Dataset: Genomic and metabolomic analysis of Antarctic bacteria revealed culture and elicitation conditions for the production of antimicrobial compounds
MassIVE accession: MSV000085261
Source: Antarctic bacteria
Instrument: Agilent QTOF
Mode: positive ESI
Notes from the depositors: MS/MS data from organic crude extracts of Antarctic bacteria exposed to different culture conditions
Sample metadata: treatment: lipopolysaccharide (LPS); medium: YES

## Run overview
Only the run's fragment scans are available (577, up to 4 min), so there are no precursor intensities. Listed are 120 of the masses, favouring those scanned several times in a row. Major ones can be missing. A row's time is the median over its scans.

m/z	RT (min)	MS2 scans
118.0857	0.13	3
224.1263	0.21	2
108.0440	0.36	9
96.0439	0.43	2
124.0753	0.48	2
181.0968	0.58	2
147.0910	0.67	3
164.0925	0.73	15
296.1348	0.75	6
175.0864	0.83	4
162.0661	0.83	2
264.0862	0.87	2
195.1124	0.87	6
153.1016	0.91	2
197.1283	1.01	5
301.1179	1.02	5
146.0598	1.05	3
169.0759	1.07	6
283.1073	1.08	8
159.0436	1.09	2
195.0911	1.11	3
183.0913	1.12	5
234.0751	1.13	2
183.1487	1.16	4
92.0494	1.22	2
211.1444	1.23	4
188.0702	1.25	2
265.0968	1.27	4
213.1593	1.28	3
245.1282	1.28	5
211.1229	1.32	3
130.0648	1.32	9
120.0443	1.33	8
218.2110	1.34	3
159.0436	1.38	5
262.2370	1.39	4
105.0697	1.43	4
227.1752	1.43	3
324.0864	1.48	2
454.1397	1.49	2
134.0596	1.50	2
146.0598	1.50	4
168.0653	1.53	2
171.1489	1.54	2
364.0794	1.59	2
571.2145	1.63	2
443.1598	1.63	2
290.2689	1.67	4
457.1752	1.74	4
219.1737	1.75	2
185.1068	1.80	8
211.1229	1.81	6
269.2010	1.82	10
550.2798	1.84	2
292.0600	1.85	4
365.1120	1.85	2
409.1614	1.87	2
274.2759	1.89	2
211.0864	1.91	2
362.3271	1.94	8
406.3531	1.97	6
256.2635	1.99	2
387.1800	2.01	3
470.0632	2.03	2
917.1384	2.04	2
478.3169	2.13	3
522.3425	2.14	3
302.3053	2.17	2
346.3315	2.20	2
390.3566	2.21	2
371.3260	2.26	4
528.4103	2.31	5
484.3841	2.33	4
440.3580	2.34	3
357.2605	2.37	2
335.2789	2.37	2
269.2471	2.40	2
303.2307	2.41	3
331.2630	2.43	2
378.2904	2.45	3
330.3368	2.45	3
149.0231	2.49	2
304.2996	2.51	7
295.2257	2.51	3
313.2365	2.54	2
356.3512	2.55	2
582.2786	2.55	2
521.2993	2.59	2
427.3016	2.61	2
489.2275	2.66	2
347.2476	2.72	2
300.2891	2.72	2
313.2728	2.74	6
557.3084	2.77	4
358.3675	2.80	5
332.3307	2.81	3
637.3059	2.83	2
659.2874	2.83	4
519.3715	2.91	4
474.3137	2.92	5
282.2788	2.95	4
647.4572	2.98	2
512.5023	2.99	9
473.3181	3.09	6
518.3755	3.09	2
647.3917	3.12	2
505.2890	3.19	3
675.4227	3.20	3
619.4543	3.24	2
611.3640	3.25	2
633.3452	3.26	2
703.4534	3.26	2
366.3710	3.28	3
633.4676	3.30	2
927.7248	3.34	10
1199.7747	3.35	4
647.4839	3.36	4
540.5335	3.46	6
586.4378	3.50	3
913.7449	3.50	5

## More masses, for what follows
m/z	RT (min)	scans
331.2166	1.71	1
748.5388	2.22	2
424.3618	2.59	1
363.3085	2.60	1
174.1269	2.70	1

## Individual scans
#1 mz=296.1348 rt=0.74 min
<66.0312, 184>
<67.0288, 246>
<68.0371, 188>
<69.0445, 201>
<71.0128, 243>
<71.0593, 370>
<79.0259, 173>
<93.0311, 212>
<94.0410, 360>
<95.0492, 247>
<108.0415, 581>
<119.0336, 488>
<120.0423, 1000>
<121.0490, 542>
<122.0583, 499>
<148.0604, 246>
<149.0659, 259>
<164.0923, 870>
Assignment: Formula C12H17N5O4, ion [M+H]+. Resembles N6,N6-Dimethyladenosine (CN(C)c1ncnc2c1ncn2C1OC(CO)C(O)C1O) but not peak for peak; possibly an isomer. Class: Nucleosides, nucleotides, and analogues / Purine nucleosides.
Assigned peaks: 67.0288 C3H3N2+ | 69.0445 C3H5N2+ | 71.0128 C3H3O2+ | 71.0593 C3H7N2+ | 164.0923 C7H10N5+

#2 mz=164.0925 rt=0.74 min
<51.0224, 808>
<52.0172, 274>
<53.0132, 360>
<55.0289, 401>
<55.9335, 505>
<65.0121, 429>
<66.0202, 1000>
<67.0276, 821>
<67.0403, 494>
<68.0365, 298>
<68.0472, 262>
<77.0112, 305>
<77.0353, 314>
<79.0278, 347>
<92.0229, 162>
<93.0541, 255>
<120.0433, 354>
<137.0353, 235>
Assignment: C7H9N5, seen as [M+H]+; assigned to 6-dimethylaminopurine, CN(C)c1ncnc2nc[nH]c12. Likely class: Imidazopyrimidines.
Assigned peaks: 51.0224 C4H3+ | 52.0172 C3H2N+ | 53.0132 C2HN2+ | 55.0289 C2H3N2+ | 65.0121 C3HN2+ (loss of C4H9N3) | 67.0276 C3H3N2+ (loss of C4H7N3) | 79.0278 C4H3N2+ (loss of C3H7N3) | 92.0229 C4H2N3+ (loss of C3H8N2)
Chance of each structure for C7H9N5 [M+H]+: 6-dimethylaminopurine, CN(C)c1ncnc2nc[nH]c12 (0.93) | none of these (0.07)

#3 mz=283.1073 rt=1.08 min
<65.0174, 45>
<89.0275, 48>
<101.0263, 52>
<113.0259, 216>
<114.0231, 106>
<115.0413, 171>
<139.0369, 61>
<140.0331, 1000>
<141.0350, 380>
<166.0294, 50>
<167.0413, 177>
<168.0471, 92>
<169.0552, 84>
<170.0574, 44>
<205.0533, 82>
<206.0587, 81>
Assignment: Likely formula C16H14N2O3 ([M+H]+, ion C16H15N2O3+). Likely class: Harmala alkaloids. A better scan would help confirm this.
Assigned peaks: 139.0369 C7H7O3+ | 140.0331 C6H6NO3+ | 206.0587 C14H8NO+ (loss of C2H7NO2)

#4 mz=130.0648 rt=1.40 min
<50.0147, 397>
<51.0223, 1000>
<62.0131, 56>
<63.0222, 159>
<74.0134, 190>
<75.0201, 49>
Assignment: C9H7N, seen as [M+H]+. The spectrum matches Quinoline, c1ccc2ncccc2c1 (MSI level 2). Belongs to Organoheterocyclic compounds / Quinolines and derivatives.
Assigned peaks: 51.0223 C4H3+ (loss of C5H5N) | 63.0222 C5H3+ (loss of C4H5N)

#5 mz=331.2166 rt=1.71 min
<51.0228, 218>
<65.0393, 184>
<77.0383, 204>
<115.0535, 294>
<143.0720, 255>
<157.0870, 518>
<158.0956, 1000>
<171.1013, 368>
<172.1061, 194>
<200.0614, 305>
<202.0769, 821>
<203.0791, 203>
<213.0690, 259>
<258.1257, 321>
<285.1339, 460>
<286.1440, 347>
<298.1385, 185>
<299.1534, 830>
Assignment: [M]+ of C23H27N2; best candidate, uncertain: CN1C(=CC2=[N+](C)c3ccccc3C2(C)C)C(C)(C)c2ccccc21.
Assigned peaks: 51.0228 C4H3+ | 65.0393 C5H5+ | 77.0383 C6H5+ | 115.0535 C9H7+ | 158.0956 C11H12N+ | 258.1257 C19H16N+ (loss of C4H11N)
Chance of each structure for C23H27N2 [M]+: CN1C(=CC2=[N+](C)c3ccccc3C2(C)C)C(C)(C)c2ccccc21 (0.57) | none of these (0.43)

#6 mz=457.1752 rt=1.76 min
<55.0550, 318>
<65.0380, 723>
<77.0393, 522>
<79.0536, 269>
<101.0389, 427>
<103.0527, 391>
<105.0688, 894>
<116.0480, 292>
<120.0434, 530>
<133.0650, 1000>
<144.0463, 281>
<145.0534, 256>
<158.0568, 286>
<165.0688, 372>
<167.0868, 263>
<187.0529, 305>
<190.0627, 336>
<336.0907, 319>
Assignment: [M+H]+ of C27H24N2O5; a weak lead is Cc1noc(-c2ccc(-c3ccc(CC(=O)O)cc3)cc2)c1NC(=O)OC(C)c1ccccc1 or something close to it.
Assigned peaks: 55.0550 C4H7+ | 65.0380 C5H5+ | 77.0393 C6H5+ | 79.0536 C6H7+ | 101.0389 C8H5+ | 103.0527 C8H7+ | 105.0688 C8H9+ | 116.0480 C8H6N+ | 120.0434 C7H6NO+ | 133.0650 C9H9O+ | 165.0688 C13H9+
Chance of each structure for C27H24N2O5 [M+H]+: Cc1noc(-c2ccc(-c3ccc(CC(=O)O)cc3)cc2)c1NC(=O)OC(C)c1ccccc1 (0.43) | none of these (0.57)

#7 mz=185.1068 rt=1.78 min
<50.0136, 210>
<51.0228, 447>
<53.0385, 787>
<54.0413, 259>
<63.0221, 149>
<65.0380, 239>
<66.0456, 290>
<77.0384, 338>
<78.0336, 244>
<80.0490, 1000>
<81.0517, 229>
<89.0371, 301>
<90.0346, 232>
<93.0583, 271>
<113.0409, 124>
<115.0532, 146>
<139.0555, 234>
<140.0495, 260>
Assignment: Likely formula C12H12N2 ([M+H]+, ion C12H13N2+).
Assigned peaks: 51.0228 C4H3+ | 53.0385 C4H5+ | 63.0221 C5H3+ | 65.0380 C5H5+ | 77.0384 C6H5+ | 78.0336 C5H4N+ | 80.0490 C5H6N+ | 89.0371 C7H5+ (loss of C5H8N2) | 90.0346 C6H4N+ (loss of C6H9N) | 115.0532 C9H7+ (loss of C3H6N2) | 140.0495 C10H6N+ (loss of C2H7N)

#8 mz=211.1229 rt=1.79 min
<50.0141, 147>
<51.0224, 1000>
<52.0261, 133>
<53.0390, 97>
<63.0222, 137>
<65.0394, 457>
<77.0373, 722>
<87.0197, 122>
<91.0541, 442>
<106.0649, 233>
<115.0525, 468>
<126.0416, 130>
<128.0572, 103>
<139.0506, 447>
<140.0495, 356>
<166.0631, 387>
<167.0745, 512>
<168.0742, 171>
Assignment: Likely formula C14H14N2 ([M+H]+, ion C14H15N2+).
Assigned peaks: 51.0224 C4H3+ | 53.0390 C4H5+ | 63.0222 C5H3+ | 65.0394 C5H5+ | 77.0373 C6H5+ | 91.0541 C7H7+ | 106.0649 C7H8N+ | 115.0525 C9H7+ (loss of C5H8N2) | 140.0495 C10H6N+ (loss of C4H9N) | 166.0631 C12H8N+ (loss of C2H7N)
Chance of each structure for C14H14N2 [M+H]+: N,N-diphenylaziridin-1-amine, c1ccc(N(c2ccccc2)N2CC2)cc1 (0.07) | 2-ethenyl-1,1-diphenylhydrazine, C=CNN(c1ccccc1)c1ccccc1 (0.05) | none of these (0.88)

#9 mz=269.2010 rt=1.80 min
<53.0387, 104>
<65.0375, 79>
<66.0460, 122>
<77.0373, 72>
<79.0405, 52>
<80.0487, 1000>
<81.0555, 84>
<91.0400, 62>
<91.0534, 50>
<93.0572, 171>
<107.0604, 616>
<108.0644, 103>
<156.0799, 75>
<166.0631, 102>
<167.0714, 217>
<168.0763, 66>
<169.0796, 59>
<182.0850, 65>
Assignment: Level 3: C18H24N2 | [M+H]+ | 6PPD or isomer | C(C)(C)CC(C)Nc1ccc(Nc2ccccc2)cc1.
Assigned peaks: 53.0387 C4H5+ | 65.0375 C5H5+ | 80.0487 C5H6N+ | 107.0604 C6H7N2+

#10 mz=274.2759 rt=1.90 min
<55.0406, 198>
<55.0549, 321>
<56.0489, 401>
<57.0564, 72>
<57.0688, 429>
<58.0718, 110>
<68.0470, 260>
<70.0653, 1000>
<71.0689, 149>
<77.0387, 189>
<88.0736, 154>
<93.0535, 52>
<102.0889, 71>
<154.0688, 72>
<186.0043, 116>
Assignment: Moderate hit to Lauryldiethanolamine, CCCCCCCCCCCCN(CCO)CCO; C16H35NO2 as [M+H]+. The formula is firmer than the structure. Branching and double-bond position are not determined by this spectrum.
Assigned peaks: 55.0549 C4H7+ | 56.0489 C3H6N+ | 57.0688 C4H9+ | 70.0653 C4H8N+

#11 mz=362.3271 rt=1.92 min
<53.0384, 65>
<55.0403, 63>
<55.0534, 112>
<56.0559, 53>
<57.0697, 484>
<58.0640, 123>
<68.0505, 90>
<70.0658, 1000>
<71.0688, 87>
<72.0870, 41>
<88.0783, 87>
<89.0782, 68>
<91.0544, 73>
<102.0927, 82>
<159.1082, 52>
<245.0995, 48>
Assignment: Likely formula C20H43NO4 ([M+H]+, ion C20H44NO4+). Likely class: Organonitrogen compounds.
Assigned peaks: 53.0384 C4H5+ | 55.0534 C4H7+ | 57.0697 C4H9+ | 58.0640 C3H8N+ | 68.0505 C4H6N+ | 70.0658 C4H8N+ | 91.0544 C7H7+
Chance of each structure for C20H43NO4 [M+H]+: CCCCCCCCCCCCN(CCOCCO)CCOCCO (0.22) | CCCCCCCCCCCCOCCOCCN(CCO)CCO (in silico) (0.05) | none of these (0.73)

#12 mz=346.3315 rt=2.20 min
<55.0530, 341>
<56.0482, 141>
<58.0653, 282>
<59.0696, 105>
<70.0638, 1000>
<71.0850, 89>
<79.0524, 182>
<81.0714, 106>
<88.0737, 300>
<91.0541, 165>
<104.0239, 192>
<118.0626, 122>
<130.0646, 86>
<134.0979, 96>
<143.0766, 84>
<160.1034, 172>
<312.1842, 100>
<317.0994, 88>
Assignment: [M+H]+ of C20H43NO3; a weak lead is 2-[2-(2-hydroxyethoxy)ethyl-tetradecylamino]ethanol, CCCCCCCCCCCCCCN(CCO)CCOCCO or something close to it. A better scan would help confirm this.
Assigned peaks: 55.0530 C4H7+ | 56.0482 C3H6N+ | 58.0653 C3H8N+ | 70.0638 C4H8N+ | 71.0850 C5H11+ | 79.0524 C6H7+ | 91.0541 C7H7+

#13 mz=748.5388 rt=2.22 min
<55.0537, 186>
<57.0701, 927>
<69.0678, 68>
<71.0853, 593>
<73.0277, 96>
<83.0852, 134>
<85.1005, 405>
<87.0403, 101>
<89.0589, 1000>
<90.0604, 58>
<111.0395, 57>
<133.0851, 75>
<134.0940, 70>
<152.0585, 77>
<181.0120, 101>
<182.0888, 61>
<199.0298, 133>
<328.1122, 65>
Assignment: [M+NH4]+ of C36H74O14; a weak lead is CCCCCCCCCCOCCOCCOCCOCCOCCOCCOCCOCCOCCOCCOCCOCCOCCO or something close to it. Likely class: Organooxygen compounds. A better scan would help confirm this.
Assigned peaks: 55.0537 C4H7+ | 57.0701 C4H9+ | 71.0853 C5H11+ | 73.0277 C3H5O2+ | 83.0852 C6H11+ | 85.1005 C6H13+ | 89.0589 C4H9O2+ | 133.0851 C6H13O3+ | 181.0120 C8H5O5+
Chance of each structure for C36H74O14 [M+NH4]+: CCCCCCCCCCOCCOCCOCCOCCOCCOCCOCCOCCOCCOCCOCCOCCOCCO (0.30) | none of these (0.70)

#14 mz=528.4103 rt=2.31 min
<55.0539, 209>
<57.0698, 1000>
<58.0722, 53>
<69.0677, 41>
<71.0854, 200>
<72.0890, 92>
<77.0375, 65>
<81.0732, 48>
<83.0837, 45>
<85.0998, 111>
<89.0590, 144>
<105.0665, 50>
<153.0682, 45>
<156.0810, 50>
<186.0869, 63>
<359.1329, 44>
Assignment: [M+NH4]+ of C26H54O9; a weak lead is CCCCCCCCCCOCCOCCOCCOCCOCCOCCOCCOCCO or something close to it. Likely class: Organooxygen compounds.
Assigned peaks: 55.0539 C4H7+ | 57.0698 C4H9+ | 71.0854 C5H11+ | 77.0375 C6H5+ | 83.0837 C6H11+ | 85.0998 C6H13+ | 89.0590 C4H9O2+ | 153.0682 C12H9+ | 156.0810 C11H10N+

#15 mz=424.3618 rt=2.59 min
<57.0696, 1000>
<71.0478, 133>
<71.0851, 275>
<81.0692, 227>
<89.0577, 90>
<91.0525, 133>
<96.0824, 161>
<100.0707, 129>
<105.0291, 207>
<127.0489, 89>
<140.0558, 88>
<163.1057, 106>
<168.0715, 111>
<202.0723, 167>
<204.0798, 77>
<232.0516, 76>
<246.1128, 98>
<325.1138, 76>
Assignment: [M+NH4]+ of C22H46O6; a weak lead is Laureth-5, CCCCCCCCCCCCOCCOCCOCCOCCOCCO or something close to it. Likely class: Organooxygen compounds. A better scan would help confirm this.
Assigned peaks: 57.0696 C4H9+ | 71.0478 C4H7O+ | 71.0851 C5H11+ | 81.0692 C6H9+ | 91.0525 C7H7+

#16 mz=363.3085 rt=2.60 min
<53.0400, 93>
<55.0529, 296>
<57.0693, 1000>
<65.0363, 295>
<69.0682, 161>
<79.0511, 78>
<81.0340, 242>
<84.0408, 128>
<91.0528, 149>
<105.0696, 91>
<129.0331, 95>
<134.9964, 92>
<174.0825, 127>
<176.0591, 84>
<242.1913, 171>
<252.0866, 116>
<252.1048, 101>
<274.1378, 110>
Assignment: [M+H]+ of C20H42O5; a weak lead is 3,6,9,12-Tetraoxatetracosan-1-ol, CCCCCCCCCCCCOCCOCCOCCOCCO or something close to it. A better scan would help confirm this.
Assigned peaks: 53.0400 C4H5+ | 55.0529 C4H7+ | 57.0693 C4H9+ | 69.0682 C5H9+ | 81.0340 C5H5O+ | 91.0528 C7H7+ | 105.0696 C8H9+
Chance of each structure for C20H42O5 [M+H]+: 3,6,9,12-Tetraoxatetracosan-1-ol, CCCCCCCCCCCCOCCOCCOCCOCCO (0.38) | none of these (0.62)

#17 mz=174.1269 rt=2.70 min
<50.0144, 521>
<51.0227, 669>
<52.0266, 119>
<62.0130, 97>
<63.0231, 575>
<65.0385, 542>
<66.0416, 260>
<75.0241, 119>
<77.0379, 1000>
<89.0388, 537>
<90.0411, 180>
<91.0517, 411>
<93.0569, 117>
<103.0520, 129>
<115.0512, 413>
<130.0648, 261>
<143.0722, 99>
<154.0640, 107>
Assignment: [M+H]+ of C12H15N; best candidate, uncertain: 2,2,4-Trimethyl-1,2-dihydroquinoline, CC1=CC(C)(C)Nc2ccccc21.
Assigned peaks: 51.0227 C4H3+ | 63.0231 C5H3+ | 65.0385 C5H5+ | 77.0379 C6H5+ (loss of C6H11N) | 89.0388 C7H5+ (loss of C5H11N) | 130.0648 C9H8N+ (loss of C3H8)
Chance of each structure for C12H15N [M+H]+: 2,2,4-Trimethyl-1,2-dihydroquinoline, CC1=CC(C)(C)Nc2ccccc21 (0.55) | none of these (0.45)

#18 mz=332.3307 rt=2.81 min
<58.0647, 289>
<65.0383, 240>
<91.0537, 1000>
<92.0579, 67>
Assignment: [M]+ of C23H42N: Benzyl-dimethyl-tetradecylammonium, CCCCCCCCCCCCCC[N+](C)(C)Cc1ccccc1, or an isomer much like it. Likely class: Benzene and substituted derivatives.
Assigned peaks: 58.0647 C3H8N+ | 65.0383 C5H5+ | 91.0537 C7H7+

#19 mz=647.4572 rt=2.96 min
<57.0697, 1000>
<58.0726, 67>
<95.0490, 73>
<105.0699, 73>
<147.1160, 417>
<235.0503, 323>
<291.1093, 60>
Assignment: [M+H]+ of C42H63O3P; best candidate, uncertain: Irgafos 168, CC(C)(C)c1ccc(OP(Oc2ccc(C(C)(C)C)cc2C(C)(C)C)Oc2ccc(C(C)(C)C)cc2C(C)(C)C)c(C(C)(C)C)c1. Likely class: Benzene and substituted derivatives.
Assigned peaks: 57.0697 C4H9+ | 105.0699 C8H9+ | 147.1160 C11H15+ | 235.0503 C12H12O3P+
Chance of each structure for C42H63O3P [M+H]+: Irgafos 168, CC(C)(C)c1ccc(OP(Oc2ccc(C(C)(C)C)cc2C(C)(C)C)Oc2ccc(C(C)(C)C)cc2C(C)(C)C)c(C(C)(C)C)c1 (0.53) | none of these (0.47)

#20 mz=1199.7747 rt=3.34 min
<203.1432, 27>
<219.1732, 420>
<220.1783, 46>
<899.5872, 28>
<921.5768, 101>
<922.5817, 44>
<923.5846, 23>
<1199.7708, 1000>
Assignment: C73H108O12, seen as [M+Na]+; assigned to Antioxidant 1010, CC(C)(C)c1cc(CCC(=O)OCC(COC(=O)CCc2cc(C(C)(C)C)c(O)c(C(C)(C)C)c2)(COC(=O)CCc2cc(C(C)(C)C)c(O)c(C(C)(C)C)c2)COC(=O)CCc2cc(C(C)(C)C)c(O)c(C(C)(C)C)c2)cc(C(C)(C)C)c1O.
Assigned peaks: 203.1432 C14H19O+ | 1199.7708 C73H108NaO12+ precursor
Chance of each structure for C73H108O12 [M+Na]+: Antioxidant 1010, CC(C)(C)c1cc(CCC(=O)OCC(COC(=O)CCc2cc(C(C)(C)C)c(O)c(C(C)(C)C)c2)(COC(=O)CCc2cc(C(C)(C)C)c(O)c(C(C)(C)C)c2)COC(=O)CCc2cc(C(C)(C)C)c(O)c(C(C)(C)C)c2)cc(C(C)(C)C)c1O (0.92) | none of these (0.08)

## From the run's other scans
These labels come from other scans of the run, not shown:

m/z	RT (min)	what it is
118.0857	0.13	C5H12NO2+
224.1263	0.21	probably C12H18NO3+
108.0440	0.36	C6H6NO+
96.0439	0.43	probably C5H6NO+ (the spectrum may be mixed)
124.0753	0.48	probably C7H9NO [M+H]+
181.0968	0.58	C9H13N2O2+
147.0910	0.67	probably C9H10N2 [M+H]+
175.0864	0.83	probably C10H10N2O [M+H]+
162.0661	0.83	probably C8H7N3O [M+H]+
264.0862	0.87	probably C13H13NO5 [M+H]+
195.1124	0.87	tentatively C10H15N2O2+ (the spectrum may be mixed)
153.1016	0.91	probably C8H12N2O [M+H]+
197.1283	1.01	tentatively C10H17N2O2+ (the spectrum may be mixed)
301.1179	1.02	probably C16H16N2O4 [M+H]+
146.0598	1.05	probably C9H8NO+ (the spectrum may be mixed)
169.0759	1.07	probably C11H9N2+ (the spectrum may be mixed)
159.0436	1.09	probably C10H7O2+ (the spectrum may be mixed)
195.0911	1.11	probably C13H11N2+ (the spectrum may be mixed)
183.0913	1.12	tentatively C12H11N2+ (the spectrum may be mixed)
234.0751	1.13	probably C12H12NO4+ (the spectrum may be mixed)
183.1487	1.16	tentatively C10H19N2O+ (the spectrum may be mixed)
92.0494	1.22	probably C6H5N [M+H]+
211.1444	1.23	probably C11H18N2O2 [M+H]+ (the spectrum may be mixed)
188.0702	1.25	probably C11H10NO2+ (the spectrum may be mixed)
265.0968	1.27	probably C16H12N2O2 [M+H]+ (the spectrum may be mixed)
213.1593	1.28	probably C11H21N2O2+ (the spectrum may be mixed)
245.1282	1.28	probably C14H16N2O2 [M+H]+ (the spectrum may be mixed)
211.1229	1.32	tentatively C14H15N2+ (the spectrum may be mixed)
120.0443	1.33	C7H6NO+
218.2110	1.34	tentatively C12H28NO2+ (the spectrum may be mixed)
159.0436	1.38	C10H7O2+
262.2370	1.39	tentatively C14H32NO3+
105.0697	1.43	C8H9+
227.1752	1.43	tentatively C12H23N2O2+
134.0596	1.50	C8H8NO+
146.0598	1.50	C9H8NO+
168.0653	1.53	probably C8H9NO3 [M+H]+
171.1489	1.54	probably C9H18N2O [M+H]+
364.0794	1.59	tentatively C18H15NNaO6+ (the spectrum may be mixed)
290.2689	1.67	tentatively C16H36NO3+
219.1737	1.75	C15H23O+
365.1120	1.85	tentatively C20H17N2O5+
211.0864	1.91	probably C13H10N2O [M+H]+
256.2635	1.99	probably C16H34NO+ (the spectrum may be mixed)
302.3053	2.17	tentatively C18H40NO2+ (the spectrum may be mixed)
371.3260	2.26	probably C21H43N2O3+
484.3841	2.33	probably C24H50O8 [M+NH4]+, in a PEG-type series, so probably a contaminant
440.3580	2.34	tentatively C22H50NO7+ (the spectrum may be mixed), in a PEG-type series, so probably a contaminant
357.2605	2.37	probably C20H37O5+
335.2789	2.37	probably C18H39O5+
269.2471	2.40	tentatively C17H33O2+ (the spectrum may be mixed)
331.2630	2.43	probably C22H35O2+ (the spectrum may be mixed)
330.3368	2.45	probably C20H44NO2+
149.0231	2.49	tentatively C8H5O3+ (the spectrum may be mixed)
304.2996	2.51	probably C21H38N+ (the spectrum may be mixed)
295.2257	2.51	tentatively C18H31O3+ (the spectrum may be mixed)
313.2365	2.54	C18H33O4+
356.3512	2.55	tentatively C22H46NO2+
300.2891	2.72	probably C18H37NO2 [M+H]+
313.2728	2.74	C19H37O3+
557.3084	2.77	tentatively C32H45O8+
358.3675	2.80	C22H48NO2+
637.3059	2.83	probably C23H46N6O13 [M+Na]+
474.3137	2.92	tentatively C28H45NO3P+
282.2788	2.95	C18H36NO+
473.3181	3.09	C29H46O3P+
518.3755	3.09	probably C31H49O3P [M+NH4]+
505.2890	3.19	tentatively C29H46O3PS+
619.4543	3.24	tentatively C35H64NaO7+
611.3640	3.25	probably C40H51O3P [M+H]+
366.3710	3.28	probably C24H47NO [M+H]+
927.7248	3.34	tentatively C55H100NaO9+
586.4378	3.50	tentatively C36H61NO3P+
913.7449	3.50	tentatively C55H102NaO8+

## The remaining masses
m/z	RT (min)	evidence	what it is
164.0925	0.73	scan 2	6-dimethylaminopurine, C7H9N5 [M+H]+
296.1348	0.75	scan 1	tentatively N6,N6-Dimethyladenosine or an isomer, C12H17N5O4 [M+H]+
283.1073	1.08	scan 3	probably C16H14N2O3 [M+H]+
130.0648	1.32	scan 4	putatively Quinoline, C9H7N [M+H]+
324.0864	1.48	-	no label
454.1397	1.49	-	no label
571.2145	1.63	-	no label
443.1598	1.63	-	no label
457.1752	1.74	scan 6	tentatively Cc1noc(-c2ccc(-c3ccc(CC(=O)O)cc3)cc2)c1NC(=O)OC(C)c1ccccc1 or an isomer, C27H24N2O5 [M+H]+
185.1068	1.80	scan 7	probably C12H12N2 [M+H]+
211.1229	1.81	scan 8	probably C14H14N2 [M+H]+
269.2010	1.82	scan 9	tentatively 6PPD or an isomer, C18H24N2 [M+H]+, usually a lab contaminant
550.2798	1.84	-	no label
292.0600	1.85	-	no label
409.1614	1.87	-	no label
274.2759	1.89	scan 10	tentatively Lauryldiethanolamine or an isomer, C16H35NO2 [M+H]+, usually a lab contaminant
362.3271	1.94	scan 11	probably C20H43NO4 [M+H]+
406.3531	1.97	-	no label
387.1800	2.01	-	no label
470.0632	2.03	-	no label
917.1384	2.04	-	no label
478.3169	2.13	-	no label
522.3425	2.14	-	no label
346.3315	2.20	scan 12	tentatively 2-[2-(2-hydroxyethoxy)ethyl-tetradecylamino]ethanol or an isomer, C20H43NO3 [M+H]+, usually a lab contaminant
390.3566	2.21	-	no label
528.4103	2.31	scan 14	tentatively CCCCCCCCCCOCCOCCOCCOCCOCCOCCOCCOCCO or an isomer, C26H54O9 [M+NH4]+, usually a lab contaminant
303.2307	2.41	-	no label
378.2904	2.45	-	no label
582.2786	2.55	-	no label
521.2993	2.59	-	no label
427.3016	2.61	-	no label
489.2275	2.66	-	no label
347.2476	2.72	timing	probably [2M+H]+ of the molecule that gives 174.1269 (tentatively 2,2,4-Trimethyl-1,2-dihydroquinoline), usually a lab contaminant
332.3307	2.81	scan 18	Benzyl-dimethyl-tetradecylammonium or an isomer, C23H42N [M]+, usually a lab contaminant
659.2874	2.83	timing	probably [M+2Na-H]+ of the molecule that gives 637.3059 (C23H46N6O13)
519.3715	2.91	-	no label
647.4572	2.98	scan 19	tentatively Irgafos 168, C42H63O3P [M+H]+, usually a lab contaminant
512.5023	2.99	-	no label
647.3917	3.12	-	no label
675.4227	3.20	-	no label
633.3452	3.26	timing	probably [M+Na]+ of the molecule that gives 611.3640 (C40H51O3P)
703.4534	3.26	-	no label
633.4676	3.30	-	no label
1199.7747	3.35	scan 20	Antioxidant 1010, C73H108O12 [M+Na]+, usually a lab contaminant
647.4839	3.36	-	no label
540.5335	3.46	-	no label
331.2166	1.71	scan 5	tentatively CN1C(=CC2=[N+](C)c3ccccc3C2(C)C)C(C)(C)c2ccccc21, C23H27N2 [M]+, usually a lab contaminant
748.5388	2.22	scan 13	tentatively CCCCCCCCCCOCCOCCOCCOCCOCCOCCOCCOCCOCCOCCOCCOCCOCCO or an isomer, C36H74O14 [M+NH4]+, usually a lab contaminant
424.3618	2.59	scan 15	tentatively Laureth-5 or an isomer, C22H46O6 [M+NH4]+, usually a lab contaminant
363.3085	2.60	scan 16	tentatively 3,6,9,12-Tetraoxatetracosan-1-ol or an isomer, C20H42O5 [M+H]+, usually a lab contaminant
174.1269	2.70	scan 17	tentatively 2,2,4-Trimethyl-1,2-dihydroquinoline, C12H15N [M+H]+, usually a lab contaminant

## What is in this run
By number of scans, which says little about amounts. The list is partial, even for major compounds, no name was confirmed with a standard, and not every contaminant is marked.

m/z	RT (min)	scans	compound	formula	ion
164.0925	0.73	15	6-dimethylaminopurine	C7H9N5	[M+H]+
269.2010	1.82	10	tentatively 6PPD or an isomer, usually a lab contaminant	C18H24N2	[M+H]+
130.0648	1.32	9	putatively Quinoline	C9H7N	[M+H]+
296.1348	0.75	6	tentatively N6,N6-Dimethyladenosine or an isomer	C12H17N5O4	[M+H]+
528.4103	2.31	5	tentatively CCCCCCCCCCOCCOCCOCCOCCOCCOCCOCCOCCO or an isomer, usually a lab contaminant	C26H54O9	[M+NH4]+
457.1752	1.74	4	tentatively Cc1noc(-c2ccc(-c3ccc(CC(=O)O)cc3)cc2)c1NC(=O)OC(C)c1ccccc1 or an isomer	C27H24N2O5	[M+H]+
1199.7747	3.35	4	Antioxidant 1010, usually a lab contaminant	C73H108O12	[M+Na]+
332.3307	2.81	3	Benzyl-dimethyl-tetradecylammonium or an isomer, usually a lab contaminant	C23H42N	[M]+
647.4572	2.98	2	tentatively Irgafos 168, usually a lab contaminant	C42H63O3P	[M+H]+
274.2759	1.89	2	tentatively Lauryldiethanolamine or an isomer, usually a lab contaminant	C16H35NO2	[M+H]+
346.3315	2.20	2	tentatively 2-[2-(2-hydroxyethoxy)ethyl-tetradecylamino]ethanol or an isomer, usually a lab contaminant	C20H43NO3	[M+H]+
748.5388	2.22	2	tentatively CCCCCCCCCCOCCOCCOCCOCCOCCOCCOCCOCCOCCOCCOCCOCCOCCO or an isomer, usually a lab contaminant	C36H74O14	[M+NH4]+
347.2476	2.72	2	tentatively 2,2,4-Trimethyl-1,2-dihydroquinoline, usually a lab contaminant	C12H15N	probably [2M+H]+
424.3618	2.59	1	tentatively Laureth-5 or an isomer, usually a lab contaminant	C22H46O6	[M+NH4]+
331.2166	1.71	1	tentatively CN1C(=CC2=[N+](C)c3ccccc3C2(C)C)C(C)(C)c2ccccc21, usually a lab contaminant	C23H27N2	[M]+
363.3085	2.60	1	tentatively 3,6,9,12-Tetraoxatetracosan-1-ol or an isomer, usually a lab contaminant	C20H42O5	[M+H]+